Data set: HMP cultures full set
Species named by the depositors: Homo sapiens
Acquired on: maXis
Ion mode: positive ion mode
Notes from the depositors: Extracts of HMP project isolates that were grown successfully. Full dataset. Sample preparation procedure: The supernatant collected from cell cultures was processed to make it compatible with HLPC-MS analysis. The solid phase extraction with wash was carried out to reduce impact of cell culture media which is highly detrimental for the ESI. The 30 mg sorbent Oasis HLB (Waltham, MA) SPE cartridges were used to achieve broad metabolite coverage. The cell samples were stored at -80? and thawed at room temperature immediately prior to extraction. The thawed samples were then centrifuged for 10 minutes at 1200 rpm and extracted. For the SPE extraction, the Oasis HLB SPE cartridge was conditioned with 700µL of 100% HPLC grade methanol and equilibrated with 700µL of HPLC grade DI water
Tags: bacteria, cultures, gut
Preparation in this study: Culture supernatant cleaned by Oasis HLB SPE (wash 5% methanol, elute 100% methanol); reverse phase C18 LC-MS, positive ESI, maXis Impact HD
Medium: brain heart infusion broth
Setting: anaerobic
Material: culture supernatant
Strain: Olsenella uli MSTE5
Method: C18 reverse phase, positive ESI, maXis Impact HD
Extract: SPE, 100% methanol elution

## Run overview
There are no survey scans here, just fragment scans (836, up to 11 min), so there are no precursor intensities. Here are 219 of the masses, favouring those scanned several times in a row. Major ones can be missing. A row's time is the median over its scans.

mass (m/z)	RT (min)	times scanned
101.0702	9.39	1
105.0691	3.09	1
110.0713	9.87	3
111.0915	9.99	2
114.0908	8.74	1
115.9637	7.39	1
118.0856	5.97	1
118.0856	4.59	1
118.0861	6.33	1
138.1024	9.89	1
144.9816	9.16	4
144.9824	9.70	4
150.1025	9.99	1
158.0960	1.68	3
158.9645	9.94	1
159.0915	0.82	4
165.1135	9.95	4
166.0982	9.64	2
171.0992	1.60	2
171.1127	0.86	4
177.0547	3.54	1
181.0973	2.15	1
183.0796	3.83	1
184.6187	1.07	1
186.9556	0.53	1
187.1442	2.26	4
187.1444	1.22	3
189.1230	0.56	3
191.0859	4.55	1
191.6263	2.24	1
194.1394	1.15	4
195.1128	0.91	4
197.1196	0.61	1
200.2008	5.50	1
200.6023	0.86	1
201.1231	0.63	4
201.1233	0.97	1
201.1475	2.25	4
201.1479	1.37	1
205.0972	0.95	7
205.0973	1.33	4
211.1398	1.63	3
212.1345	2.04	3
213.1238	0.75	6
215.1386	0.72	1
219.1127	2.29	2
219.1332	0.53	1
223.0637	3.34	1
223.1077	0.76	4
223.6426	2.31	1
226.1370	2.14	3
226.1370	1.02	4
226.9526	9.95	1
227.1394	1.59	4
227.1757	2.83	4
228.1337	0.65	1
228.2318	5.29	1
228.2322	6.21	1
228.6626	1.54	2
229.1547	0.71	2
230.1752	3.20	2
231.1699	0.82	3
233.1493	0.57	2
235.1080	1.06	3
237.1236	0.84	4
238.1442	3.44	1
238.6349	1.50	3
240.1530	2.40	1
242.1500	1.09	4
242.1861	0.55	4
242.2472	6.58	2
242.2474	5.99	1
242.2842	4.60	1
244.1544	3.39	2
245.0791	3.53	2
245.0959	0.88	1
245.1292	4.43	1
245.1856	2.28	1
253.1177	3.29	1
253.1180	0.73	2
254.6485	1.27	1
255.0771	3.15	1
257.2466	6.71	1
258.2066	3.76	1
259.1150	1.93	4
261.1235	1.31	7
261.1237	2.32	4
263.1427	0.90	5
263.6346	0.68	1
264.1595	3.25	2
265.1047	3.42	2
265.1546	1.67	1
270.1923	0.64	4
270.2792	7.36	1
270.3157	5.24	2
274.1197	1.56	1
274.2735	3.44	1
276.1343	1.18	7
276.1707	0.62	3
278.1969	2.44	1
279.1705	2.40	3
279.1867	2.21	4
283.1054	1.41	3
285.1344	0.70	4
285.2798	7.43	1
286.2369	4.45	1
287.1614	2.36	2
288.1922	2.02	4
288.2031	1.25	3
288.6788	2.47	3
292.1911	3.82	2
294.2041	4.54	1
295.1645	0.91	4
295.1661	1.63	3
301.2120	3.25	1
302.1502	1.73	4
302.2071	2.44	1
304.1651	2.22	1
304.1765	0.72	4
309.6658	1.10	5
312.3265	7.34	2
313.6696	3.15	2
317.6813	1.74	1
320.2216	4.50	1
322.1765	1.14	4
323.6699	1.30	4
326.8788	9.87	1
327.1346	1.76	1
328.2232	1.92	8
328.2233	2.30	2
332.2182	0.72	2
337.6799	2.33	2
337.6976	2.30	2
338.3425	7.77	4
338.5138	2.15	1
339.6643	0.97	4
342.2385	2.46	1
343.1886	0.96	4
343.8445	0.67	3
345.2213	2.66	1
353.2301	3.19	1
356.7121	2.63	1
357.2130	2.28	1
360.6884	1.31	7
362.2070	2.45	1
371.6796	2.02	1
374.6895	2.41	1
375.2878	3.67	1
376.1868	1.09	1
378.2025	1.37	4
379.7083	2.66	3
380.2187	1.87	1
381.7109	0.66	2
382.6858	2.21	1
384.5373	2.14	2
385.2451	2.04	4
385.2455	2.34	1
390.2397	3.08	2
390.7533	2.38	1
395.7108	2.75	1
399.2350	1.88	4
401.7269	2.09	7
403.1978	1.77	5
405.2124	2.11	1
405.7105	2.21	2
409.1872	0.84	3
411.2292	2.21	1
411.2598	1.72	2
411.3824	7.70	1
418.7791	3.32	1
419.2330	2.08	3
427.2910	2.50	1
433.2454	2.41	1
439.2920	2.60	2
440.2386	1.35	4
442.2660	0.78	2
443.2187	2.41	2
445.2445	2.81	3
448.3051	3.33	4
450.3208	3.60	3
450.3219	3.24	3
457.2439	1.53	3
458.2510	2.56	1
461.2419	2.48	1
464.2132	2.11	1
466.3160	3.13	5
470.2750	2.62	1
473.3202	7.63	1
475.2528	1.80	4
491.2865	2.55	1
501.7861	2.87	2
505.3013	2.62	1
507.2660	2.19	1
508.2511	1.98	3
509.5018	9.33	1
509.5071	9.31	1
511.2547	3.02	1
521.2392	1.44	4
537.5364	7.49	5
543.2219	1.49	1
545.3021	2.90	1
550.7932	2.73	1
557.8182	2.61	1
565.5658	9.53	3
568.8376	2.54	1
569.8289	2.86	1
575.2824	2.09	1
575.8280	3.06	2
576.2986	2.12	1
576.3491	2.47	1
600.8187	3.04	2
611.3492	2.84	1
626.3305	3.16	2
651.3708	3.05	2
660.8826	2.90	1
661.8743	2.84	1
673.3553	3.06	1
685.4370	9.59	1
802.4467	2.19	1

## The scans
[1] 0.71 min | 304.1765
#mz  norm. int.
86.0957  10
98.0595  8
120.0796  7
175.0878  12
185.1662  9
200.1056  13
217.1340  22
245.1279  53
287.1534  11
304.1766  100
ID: Likely N=C(N)NCCCC1NC(=O)C(Cc2ccccc2)NC1=O or a close isomer (C15H21N5O2, [M+H]+). Confidence 0.76.
Fragment ions: 86.0957 C5H12N+; 98.0595 C5H8NO+; 200.1056 C13H14NO+; 217.1340 C13H17N2O+ (loss of C2H5N3O); 245.1279 C14H17N2O2+ (loss of CH5N3); 304.1766 precursor

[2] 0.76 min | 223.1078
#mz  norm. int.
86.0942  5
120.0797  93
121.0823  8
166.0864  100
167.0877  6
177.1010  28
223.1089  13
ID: Glycyl-L-phenylalanine, C11H14N2O3, [M+H]+, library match (level 2). SMILES NCC(=O)NC(Cc1ccccc1)C(=O)O Stereochemistry is not determined.
Fragment ions: 166.0864 C9H12NO2+ from *NC(Cc1ccccc1)C(=O)O; 177.1010 C10H13N2O+ (loss of CH2O2); 223.1089 precursor

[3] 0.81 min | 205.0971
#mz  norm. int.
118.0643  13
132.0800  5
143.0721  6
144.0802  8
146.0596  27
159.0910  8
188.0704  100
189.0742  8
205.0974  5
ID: Level 2: Tryptophan | C11H12N2O2 | [M+H]+ | NC(Cc1c[nH]c2ccccc12)C(=O)O Could also be O=C(O)CNCc1c[nH]c2ccccc12.
Fragment ions: 118.0643 C8H8N+ (loss of C3H5NO2); 132.0800 C9H10N+ (loss of C2H3NO2); 144.0802 C10H10N+ (loss of CH3NO2); 146.0596 C9H8NO+ (loss of C2H5NO); 159.0910 C10H11N2+ (loss of CH2O2); 188.0704 C11H10NO2+ (loss of NH3); 205.0974 precursor

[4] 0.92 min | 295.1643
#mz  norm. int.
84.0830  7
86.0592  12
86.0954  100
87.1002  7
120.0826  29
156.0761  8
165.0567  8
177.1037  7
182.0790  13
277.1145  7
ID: Likely H-Leu-Tyr-OH, CC(C)CC(N)C(=O)NC(Cc1ccc(O)cc1)C(=O)O or a close isomer (C15H22N2O4, [M+H]+). Confidence 0.75. Class: Carboxylic acids and derivatives. This scan alone may not settle the call.
Fragment ions: 86.0592 C4H8NO+; 86.0954 C5H12N+; 182.0790 C9H12NO3+
Chance of each structure for C15H22N2O4 [M+H]+: H-Leu-Tyr-OH, CC(C)CC(N)C(=O)NC(Cc1ccc(O)cc1)C(=O)O: 24%; Ile-Tyr, CCC(C)C(N)C(=O)NC(Cc1ccc(O)cc1)C(=O)O: 15%; not listed: 61%

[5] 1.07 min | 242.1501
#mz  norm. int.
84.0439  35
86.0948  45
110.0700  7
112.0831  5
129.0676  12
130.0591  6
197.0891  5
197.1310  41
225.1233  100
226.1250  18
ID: Tentatively CC(C)CC1NC(=O)C(CCC(N)=O)NC1=O or a related isomer (C11H19N3O3, [M+H]+). Confidence 0.65.
Fragment ions: 84.0439 C4H6NO+; 86.0948 C5H12N+; 110.0700 C5H8N3+; 225.1233 C11H17N2O3+ (loss of NH3)

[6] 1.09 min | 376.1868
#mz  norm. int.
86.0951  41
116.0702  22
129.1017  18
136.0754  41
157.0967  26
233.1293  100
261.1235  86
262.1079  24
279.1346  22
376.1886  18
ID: Tentatively Pro-Tyr-Pro, O=C(NC(Cc1ccc(O)cc1)C(=O)N1CCCC1C(=O)O)C1CCCN1 or a related isomer (C19H25N3O5, [M+H]+). Confidence 0.50.
Fragment ions: 86.0951 C5H12N+; 116.0702 C5H10NO2+; 129.1017 C6H13N2O+; 136.0754 C8H10NO+; 157.0967 C7H13N2O2+; 233.1293 C13H17N2O2+; 261.1235 C14H17N2O3+; 262.1079 C14H16NO4+; 376.1886 precursor
Chance of each structure for C19H25N3O5 [M+H]+: Pro-Tyr-Pro, O=C(NC(Cc1ccc(O)cc1)C(=O)N1CCCC1C(=O)O)C1CCCN1: 16%; not listed: 84%

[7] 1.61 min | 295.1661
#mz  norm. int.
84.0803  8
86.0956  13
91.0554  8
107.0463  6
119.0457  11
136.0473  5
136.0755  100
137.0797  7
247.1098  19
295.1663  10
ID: [M+H]+ of C15H22N2O4. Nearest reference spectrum H-Tyr-Leu-OH, c1cc(O)ccc1CC(N)C(=O)NC(CC(C)C)C(=O)O; the fit is partial, so an isomer is as likely. Alternative with the same formula: H-Tyr-Ile-OH (CCC(C)C(NC(=O)C(N)Cc1ccc(O)cc1)C(=O)O).
Fragment ions: 84.0803 C5H10N+; 86.0956 C5H12N+; 119.0457 C3H7N2O3+; 136.0755 C8H10NO+; 295.1663 precursor

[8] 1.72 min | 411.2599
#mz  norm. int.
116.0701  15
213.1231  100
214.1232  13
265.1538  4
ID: Likely CC(C)C(N)C(=O)NC(C(=O)N1CCCC1C(=O)N1CCCC1C(=O)O)C(C)C or a close isomer (C20H34N4O5, [M+H]+). Confidence 0.74.
Fragment ions: 116.0701 C5H10NO2+; 213.1231 C10H17N2O3+; 214.1232 C14H16NO+; 265.1538 C14H21N2O3+

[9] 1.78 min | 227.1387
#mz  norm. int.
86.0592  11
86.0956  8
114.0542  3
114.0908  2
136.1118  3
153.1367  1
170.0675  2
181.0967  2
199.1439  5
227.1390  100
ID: [M+H]+ of cyclo(L-Leu-L-4-Hyp) (C11H18N2O3); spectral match. C1(O)CC2C(=O)NC(CC(C)C)C(=O)N2C1 Regioisomers cannot be ruled out by MS2.
Fragment ions: 86.0592 C4H8NO+; 86.0956 C5H12N+; 114.0542 C5H8NO2+; 114.0908 C6H12NO+; 136.1118 C9H14N+ (loss of C2H5NO3); 153.1367 C9H17N2+ (loss of C2H2O3); 199.1439 C10H19N2O2+ (loss of CO); 227.1390 precursor

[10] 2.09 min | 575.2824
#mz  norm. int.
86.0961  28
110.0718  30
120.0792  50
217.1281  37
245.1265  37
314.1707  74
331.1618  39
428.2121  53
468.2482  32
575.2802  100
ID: Tentatively NC(=O)CCC(NC(=O)C1CCCN1C(=O)C1CCCN1C(=O)C(N)Cc1ccccc1)C(=O)NC(CO)C(=O)O or a related isomer (C27H38N6O8, [M+H]+). This scan alone may not settle the call. Confidence 0.62.
Fragment ions: 86.0961 C5H12N+; 217.1281 C8H17N4O3+; 245.1265 C14H17N2O2+; 314.1707 C14H24N3O5+; 428.2121 C18H30N5O7+; 468.2482 C26H34N3O5+; 575.2802 precursor

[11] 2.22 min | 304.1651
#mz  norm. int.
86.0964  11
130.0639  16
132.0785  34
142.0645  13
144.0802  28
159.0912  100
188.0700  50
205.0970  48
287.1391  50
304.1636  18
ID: Tentatively tryptophylvaline, CC(C)C(NC(=O)C(N)Cc1c[nH]c2ccccc12)C(=O)O or a related isomer (C16H21N3O3, [M+H]+). Confidence 0.56.
Fragment ions: 86.0964 C5H12N+; 130.0639 C9H8N+; 142.0645 C10H8N+; 144.0802 C10H10N+; 159.0912 C10H11N2+; 188.0700 C11H10NO2+; 205.0970 C11H13N2O2+ (loss of C5H9NO); 287.1391 C16H19N2O3+ (loss of NH3); 304.1636 precursor

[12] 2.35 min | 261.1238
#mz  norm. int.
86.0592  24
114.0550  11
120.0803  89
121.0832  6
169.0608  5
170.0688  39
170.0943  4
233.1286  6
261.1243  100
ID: [M+H]+ of C14H16N2O3. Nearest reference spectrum cyclo(Phe-4-Hyp), O=C1NC(Cc2ccccc2)C(=O)N2CC(O)CC12; the fit is partial, so an isomer is as likely.
Fragment ions: 114.0550 C5H8NO2+; 170.0688 C7H10N2O3+•; 233.1286 C13H17N2O2+ (loss of CO); 261.1243 precursor

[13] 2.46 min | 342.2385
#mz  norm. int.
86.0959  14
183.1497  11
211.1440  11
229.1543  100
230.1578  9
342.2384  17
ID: [M+H]+, C17H31N3O4, CCC(C)C(N)C(=O)N1CCCC1C(=O)NC(C(=O)O)C(C)CC, diprotin A [level 2] No standard was run, so an isomer is possible.
Fragment ions: 86.0959 C5H12N+; 183.1497 C10H19N2O+; 211.1440 C11H19N2O2+; 229.1543 C11H21N2O3+; 342.2384 precursor

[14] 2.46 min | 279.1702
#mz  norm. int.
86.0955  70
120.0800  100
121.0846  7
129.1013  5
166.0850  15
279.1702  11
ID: H-Leu-Phe-OH, C15H22N2O3, [M+H]+, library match (level 2). SMILES CC(C)CC(N)C(=O)NC(Cc1ccccc1)C(=O)O Isomers are not excluded.
Fragment ions: 86.0955 C5H12N+; 166.0850 C9H12NO2+; 279.1702 precursor

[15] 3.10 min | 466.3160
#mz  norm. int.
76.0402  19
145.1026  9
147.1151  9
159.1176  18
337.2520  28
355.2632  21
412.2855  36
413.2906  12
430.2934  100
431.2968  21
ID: Tentative: glycohyocholic acid (C26H43NO6, [M+H]+), CC(CCC(=O)NCC(=O)O)C1CCC2C3C(O)C(O)C4CC(O)CCC4(C)C3CCC12C, or a close isomer. Could also be glycocholic acid (CC(CCC(=O)NCC(=O)O)C1CCC2C3C(O)CC4CC(O)CCC4(C)C3CC(O)C12C).
Fragment ions: 147.1151 C11H15+; 337.2520 C24H33O+; 355.2632 C24H35O2+; 412.2855 C26H38NO3+ (loss of 3 H2O); 430.2934 C26H40NO4+ (loss of 2 H2O)

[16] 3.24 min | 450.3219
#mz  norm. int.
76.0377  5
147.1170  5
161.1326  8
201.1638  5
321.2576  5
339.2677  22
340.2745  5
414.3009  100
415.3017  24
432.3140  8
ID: C26H43NO5, [M+H]+: Glycoursodeoxycholic acid or an isomer (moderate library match). CC(CCC(=O)NCC(=O)O)C1CCC2C3C(O)CC4CC(O)CCC4(C)C3CCC12C The isomer glycodeoxycholic acid (CC(CCC(=O)NCC(=O)O)C1CCC2C3CCC4CC(O)CCC4(C)C3CC(O)C12C) fits about as well.
Fragment ions: 147.1170 C11H15+; 161.1326 C12H17+; 201.1638 C15H21+; 321.2576 C24H33+; 339.2677 C24H35O+; 414.3009 C26H40NO3+ (loss of 2 H2O)

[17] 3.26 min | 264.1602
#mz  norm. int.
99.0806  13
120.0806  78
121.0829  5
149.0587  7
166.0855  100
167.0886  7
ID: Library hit: Phe-C6:0; C15H21NO3; [M+H]+; CCCCCC(=O)NC(Cc1ccccc1)C(=O)O.
Fragment ions: 99.0806 C6H11O+ from *C(=O)CCCCC; 149.0587 C9H9O2+ from *C(Cc1ccccc1)C(=O)O; 166.0855 C9H12NO2+ from *NC(Cc1ccccc1)C(=O)O

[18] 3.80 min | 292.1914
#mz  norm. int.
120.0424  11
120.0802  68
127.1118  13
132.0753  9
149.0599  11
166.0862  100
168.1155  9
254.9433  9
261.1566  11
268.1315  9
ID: Tentatively Phe-C8:0, CCCCCCCC(=O)NC(Cc1ccccc1)C(=O)O or a related isomer (C17H25NO3, [M+H]+). Confidence 0.58. Class: Carboxylic acids and derivatives.
Fragment ions: 127.1118 C8H15O+; 149.0599 C9H9O2+; 166.0862 C9H12NO2+
Chance of each structure for C17H25NO3 [M+H]+: Phe-C8:0, CCCCCCCC(=O)NC(Cc1ccccc1)C(=O)O: 32%; not listed: 68%

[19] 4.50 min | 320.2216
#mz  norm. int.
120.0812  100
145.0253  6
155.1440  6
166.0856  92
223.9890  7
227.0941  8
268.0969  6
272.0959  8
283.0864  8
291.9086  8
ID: Tentatively Phe-C10:0, CCCCCCCCCC(=O)NC(Cc1ccccc1)C(=O)O or a related isomer (C19H29NO3, [M+H]+). This scan alone may not settle the call. Confidence 0.54.
Fragment ions: 166.0856 C9H12NO2+
Chance of each structure for C19H29NO3 [M+H]+: Phe-C10:0, CCCCCCCCCC(=O)NC(Cc1ccccc1)C(=O)O: 37%; 2-(3,7-dimethyloctanoylamino)-3-phenylpropanoic acid, CC(C)CCCC(C)CC(=O)NC(Cc1ccccc1)C(=O)O: 16%; not listed: 47%

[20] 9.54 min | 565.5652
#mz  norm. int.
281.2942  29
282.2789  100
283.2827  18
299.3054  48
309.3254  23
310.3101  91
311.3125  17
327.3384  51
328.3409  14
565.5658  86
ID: Likely N-[2-(hexadecanoylamino)ethyl]octadecanamide, CCCCCCCCCCCCCCCCCC(=O)NCCNC(=O)CCCCCCCCCCCCCCC or a close isomer (C36H72N2O2, [M+H]+). Confidence 0.73. Class: Fatty Acyls.
Fragment ions: 281.2942 C18H37N2+; 282.2789 C18H36NO+; 299.3054 C18H39N2O+; 309.3254 C20H41N2+; 310.3101 C20H40NO+; 565.5658 precursor

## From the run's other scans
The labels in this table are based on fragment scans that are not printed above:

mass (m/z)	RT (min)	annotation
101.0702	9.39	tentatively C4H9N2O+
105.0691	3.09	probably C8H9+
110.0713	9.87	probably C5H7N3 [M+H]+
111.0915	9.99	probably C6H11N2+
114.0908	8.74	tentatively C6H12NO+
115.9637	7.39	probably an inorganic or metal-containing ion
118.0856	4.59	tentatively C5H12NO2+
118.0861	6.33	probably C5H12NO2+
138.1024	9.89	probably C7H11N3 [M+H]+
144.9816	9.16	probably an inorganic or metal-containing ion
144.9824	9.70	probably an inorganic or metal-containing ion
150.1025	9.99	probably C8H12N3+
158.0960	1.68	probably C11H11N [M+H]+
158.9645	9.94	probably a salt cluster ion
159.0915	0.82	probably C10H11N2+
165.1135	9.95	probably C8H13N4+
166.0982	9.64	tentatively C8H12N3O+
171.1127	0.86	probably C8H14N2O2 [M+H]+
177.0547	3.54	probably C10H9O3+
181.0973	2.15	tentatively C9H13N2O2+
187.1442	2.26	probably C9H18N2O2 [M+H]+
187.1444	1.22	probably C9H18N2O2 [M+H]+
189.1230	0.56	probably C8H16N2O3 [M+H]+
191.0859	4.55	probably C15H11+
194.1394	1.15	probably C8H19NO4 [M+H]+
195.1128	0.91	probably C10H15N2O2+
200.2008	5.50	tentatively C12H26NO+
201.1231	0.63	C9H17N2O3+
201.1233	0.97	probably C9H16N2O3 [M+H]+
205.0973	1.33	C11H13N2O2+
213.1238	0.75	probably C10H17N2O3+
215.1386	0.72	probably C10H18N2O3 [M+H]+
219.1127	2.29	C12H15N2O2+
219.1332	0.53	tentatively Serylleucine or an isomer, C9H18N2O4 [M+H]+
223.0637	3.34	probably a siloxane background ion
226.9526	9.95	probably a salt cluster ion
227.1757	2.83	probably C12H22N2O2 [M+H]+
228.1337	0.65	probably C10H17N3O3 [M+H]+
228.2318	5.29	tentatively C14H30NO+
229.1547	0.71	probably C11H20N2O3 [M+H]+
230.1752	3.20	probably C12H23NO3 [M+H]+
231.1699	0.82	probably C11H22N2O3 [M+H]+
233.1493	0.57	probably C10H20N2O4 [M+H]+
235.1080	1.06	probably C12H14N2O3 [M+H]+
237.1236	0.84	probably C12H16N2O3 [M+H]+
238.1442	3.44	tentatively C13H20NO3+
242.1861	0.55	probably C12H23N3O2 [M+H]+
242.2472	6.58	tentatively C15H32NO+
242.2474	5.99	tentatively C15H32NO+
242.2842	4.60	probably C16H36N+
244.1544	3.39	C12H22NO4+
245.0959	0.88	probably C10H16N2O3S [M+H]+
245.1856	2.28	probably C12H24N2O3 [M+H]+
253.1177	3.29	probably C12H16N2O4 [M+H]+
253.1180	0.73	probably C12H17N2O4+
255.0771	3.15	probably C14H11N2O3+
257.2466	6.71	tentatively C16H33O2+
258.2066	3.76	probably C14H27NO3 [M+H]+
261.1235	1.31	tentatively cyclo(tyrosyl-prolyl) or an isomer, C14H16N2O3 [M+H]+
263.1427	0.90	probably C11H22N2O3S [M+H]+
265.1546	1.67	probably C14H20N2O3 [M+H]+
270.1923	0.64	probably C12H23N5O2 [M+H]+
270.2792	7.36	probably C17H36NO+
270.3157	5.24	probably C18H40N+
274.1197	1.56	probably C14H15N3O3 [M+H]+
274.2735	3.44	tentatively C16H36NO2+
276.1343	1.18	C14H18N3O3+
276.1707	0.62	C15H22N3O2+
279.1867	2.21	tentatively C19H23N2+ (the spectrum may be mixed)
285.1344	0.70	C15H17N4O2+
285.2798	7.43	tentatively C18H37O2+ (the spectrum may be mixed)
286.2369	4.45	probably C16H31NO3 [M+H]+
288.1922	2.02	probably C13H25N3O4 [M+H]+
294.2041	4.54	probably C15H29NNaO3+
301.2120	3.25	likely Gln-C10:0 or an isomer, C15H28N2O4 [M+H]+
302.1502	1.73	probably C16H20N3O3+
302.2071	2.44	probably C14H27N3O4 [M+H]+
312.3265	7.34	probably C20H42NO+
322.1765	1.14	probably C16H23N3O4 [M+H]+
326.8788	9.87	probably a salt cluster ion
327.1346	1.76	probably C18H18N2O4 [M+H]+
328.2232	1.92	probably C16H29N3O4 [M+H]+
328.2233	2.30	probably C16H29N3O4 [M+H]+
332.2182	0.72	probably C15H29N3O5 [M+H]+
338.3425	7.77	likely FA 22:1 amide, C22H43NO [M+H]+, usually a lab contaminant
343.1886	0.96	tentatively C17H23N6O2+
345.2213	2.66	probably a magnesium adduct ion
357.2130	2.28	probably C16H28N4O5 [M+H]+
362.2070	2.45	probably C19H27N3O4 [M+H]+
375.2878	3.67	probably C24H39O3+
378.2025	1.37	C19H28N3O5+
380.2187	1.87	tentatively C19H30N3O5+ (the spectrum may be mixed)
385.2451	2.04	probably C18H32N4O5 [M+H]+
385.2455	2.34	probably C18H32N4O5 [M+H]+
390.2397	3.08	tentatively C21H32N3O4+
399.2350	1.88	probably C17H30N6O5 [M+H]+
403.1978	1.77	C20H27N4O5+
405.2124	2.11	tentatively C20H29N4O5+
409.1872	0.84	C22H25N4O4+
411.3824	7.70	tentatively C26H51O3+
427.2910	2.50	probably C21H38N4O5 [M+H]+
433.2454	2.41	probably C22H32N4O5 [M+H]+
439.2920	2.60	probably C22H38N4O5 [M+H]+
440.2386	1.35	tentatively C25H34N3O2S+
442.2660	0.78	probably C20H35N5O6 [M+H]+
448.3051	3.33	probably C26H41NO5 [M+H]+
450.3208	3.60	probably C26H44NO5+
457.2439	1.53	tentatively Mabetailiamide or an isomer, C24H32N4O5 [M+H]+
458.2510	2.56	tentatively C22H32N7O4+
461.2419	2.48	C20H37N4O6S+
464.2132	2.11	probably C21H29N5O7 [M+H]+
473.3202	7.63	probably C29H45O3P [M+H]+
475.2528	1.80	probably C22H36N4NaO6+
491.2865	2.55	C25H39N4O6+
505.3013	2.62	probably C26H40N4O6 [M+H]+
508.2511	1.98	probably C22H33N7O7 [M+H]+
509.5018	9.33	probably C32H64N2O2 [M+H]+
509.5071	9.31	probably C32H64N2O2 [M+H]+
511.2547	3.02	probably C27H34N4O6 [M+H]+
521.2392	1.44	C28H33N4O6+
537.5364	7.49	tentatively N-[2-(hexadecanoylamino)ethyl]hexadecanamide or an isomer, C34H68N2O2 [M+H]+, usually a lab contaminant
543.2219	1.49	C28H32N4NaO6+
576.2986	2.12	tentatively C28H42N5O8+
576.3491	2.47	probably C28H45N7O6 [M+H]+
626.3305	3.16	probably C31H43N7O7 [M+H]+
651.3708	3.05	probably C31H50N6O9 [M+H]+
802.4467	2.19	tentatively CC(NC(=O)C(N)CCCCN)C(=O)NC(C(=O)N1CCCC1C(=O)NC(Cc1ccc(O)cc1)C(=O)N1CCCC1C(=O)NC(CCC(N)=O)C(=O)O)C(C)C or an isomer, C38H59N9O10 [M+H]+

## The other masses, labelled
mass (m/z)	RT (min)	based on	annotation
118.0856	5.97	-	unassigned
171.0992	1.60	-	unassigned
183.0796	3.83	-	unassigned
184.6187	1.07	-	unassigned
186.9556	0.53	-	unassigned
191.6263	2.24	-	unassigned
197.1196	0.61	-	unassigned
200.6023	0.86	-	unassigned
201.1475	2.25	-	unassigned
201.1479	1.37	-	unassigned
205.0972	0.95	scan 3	putatively Tryptophan or an isomer, C11H12N2O2 [M+H]+
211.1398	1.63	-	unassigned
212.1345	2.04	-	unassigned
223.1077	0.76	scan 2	putatively Glycyl-L-phenylalanine, C11H14N2O3 [M+H]+
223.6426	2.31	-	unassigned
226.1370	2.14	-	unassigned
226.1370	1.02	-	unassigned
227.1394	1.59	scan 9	putatively cyclo(L-Leu-L-4-Hyp) or an isomer, C11H18N2O3 [M+H]+
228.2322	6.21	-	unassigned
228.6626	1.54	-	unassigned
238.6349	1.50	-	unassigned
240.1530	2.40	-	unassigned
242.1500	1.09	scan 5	tentatively CC(C)CC1NC(=O)C(CCC(N)=O)NC1=O or an isomer, C11H19N3O3 [M+H]+
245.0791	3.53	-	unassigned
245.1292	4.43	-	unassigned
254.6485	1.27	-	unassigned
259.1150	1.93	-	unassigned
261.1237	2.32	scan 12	tentatively cyclo(Phe-4-Hyp) or an isomer, C14H16N2O3 [M+H]+
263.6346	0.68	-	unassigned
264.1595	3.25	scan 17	putatively Phe-C6:0, C15H21NO3 [M+H]+
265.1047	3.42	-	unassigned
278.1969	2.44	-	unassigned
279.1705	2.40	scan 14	putatively H-Leu-Phe-OH or an isomer, C15H22N2O3 [M+H]+
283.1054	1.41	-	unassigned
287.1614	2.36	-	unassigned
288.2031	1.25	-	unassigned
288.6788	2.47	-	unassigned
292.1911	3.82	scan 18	tentatively Phe-C8:0 or an isomer, C17H25NO3 [M+H]+
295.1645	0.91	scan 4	likely H-Leu-Tyr-OH or an isomer, C15H22N2O4 [M+H]+
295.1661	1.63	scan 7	tentatively H-Tyr-Leu-OH or an isomer, C15H22N2O4 [M+H]+
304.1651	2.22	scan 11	tentatively tryptophylvaline or an isomer, C16H21N3O3 [M+H]+
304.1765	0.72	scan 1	likely N=C(N)NCCCC1NC(=O)C(Cc2ccccc2)NC1=O or an isomer, C15H21N5O2 [M+H]+
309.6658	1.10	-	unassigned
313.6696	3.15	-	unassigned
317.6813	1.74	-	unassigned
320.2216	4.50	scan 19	tentatively Phe-C10:0 or an isomer, C19H29NO3 [M+H]+
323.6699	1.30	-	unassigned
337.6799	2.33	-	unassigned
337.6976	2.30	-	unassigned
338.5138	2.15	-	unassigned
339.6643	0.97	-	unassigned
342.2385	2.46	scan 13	putatively diprotin A or an isomer, C17H31N3O4 [M+H]+
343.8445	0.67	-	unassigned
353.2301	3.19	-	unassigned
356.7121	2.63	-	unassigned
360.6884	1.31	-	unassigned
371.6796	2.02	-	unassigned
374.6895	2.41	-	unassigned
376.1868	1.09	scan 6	tentatively Pro-Tyr-Pro or an isomer, C19H25N3O5 [M+H]+
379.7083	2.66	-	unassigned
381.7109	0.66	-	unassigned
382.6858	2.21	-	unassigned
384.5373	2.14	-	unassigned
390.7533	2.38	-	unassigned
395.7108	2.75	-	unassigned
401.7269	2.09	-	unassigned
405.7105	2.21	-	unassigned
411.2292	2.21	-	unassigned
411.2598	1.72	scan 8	likely CC(C)C(N)C(=O)NC(C(=O)N1CCCC1C(=O)N1CCCC1C(=O)O)C(C)C or an isomer, C20H34N4O5 [M+H]+
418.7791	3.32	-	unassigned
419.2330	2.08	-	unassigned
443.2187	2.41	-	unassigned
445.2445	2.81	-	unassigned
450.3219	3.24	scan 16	tentatively Glycoursodeoxycholic acid or an isomer, C26H43NO5 [M+H]+
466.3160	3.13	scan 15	tentatively glycohyocholic acid or an isomer, C26H43NO6 [M+H]+
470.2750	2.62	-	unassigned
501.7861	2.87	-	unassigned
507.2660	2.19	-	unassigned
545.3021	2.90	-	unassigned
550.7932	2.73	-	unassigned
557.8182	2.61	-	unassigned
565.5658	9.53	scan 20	likely N-[2-(hexadecanoylamino)ethyl]octadecanamide or an isomer, C36H72N2O2 [M+H]+, usually a lab contaminant
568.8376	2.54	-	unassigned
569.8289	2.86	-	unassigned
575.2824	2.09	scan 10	tentatively NC(=O)CCC(NC(=O)C1CCCN1C(=O)C1CCCN1C(=O)C(N)Cc1ccccc1)C(=O)NC(CO)C(=O)O or an isomer, C27H38N6O8 [M+H]+
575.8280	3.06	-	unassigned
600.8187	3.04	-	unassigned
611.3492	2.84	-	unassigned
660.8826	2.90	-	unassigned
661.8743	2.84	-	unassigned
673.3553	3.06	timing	probably [M+Na]+ of the molecule that gives 651.3708 (C31H50N6O9)
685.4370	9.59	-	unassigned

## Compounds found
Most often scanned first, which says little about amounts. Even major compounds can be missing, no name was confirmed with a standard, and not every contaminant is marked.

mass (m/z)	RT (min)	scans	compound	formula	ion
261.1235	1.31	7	tentatively cyclo(tyrosyl-prolyl) or an isomer	C14H16N2O3	[M+H]+
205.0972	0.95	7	putatively Tryptophan or an isomer	C11H12N2O2	[M+H]+
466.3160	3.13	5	tentatively glycohyocholic acid or an isomer	C26H43NO6	[M+H]+
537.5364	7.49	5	tentatively N-[2-(hexadecanoylamino)ethyl]hexadecanamide or an isomer, usually a lab contaminant	C34H68N2O2	[M+H]+
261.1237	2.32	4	tentatively cyclo(Phe-4-Hyp) or an isomer	C14H16N2O3	[M+H]+
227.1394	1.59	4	putatively cyclo(L-Leu-L-4-Hyp) or an isomer	C11H18N2O3	[M+H]+
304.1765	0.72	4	likely N=C(N)NCCCC1NC(=O)C(Cc2ccccc2)NC1=O or an isomer	C15H21N5O2	[M+H]+
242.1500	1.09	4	tentatively CC(C)CC1NC(=O)C(CCC(N)=O)NC1=O or an isomer	C11H19N3O3	[M+H]+
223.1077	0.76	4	putatively Glycyl-L-phenylalanine	C11H14N2O3	[M+H]+
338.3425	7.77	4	likely FA 22:1 amide, usually a lab contaminant	C22H43NO	[M+H]+
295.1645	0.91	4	likely H-Leu-Tyr-OH or an isomer	C15H22N2O4	[M+H]+
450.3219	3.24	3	tentatively Glycoursodeoxycholic acid or an isomer	C26H43NO5	[M+H]+
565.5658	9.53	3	likely N-[2-(hexadecanoylamino)ethyl]octadecanamide or an isomer, usually a lab contaminant	C36H72N2O2	[M+H]+
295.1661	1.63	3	tentatively H-Tyr-Leu-OH or an isomer	C15H22N2O4	[M+H]+
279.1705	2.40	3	putatively H-Leu-Phe-OH or an isomer	C15H22N2O3	[M+H]+
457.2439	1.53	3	tentatively Mabetailiamide or an isomer	C24H32N4O5	[M+H]+
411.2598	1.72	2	likely CC(C)C(N)C(=O)NC(C(=O)N1CCCC1C(=O)N1CCCC1C(=O)O)C(C)C or an isomer	C20H34N4O5	[M+H]+
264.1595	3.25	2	putatively Phe-C6:0	C15H21NO3	[M+H]+
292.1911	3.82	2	tentatively Phe-C8:0 or an isomer	C17H25NO3	[M+H]+
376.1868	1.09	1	tentatively Pro-Tyr-Pro or an isomer	C19H25N3O5	[M+H]+
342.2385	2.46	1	putatively diprotin A or an isomer	C17H31N3O4	[M+H]+
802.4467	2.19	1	tentatively CC(NC(=O)C(N)CCCCN)C(=O)NC(C(=O)N1CCCC1C(=O)NC(Cc1ccc(O)cc1)C(=O)N1CCCC1C(=O)NC(CCC(N)=O)C(=O)O)C(C)C or an isomer	C38H59N9O10	[M+H]+
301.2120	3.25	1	likely Gln-C10:0 or an isomer	C15H28N2O4	[M+H]+
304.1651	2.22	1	tentatively tryptophylvaline or an isomer	C16H21N3O3	[M+H]+
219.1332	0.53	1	tentatively Serylleucine or an isomer	C9H18N2O4	[M+H]+
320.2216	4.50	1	tentatively Phe-C10:0 or an isomer	C19H29NO3	[M+H]+
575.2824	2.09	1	tentatively NC(=O)CCC(NC(=O)C1CCCN1C(=O)C1CCCN1C(=O)C(N)Cc1ccccc1)C(=O)NC(CO)C(=O)O or an isomer	C27H38N6O8	[M+H]+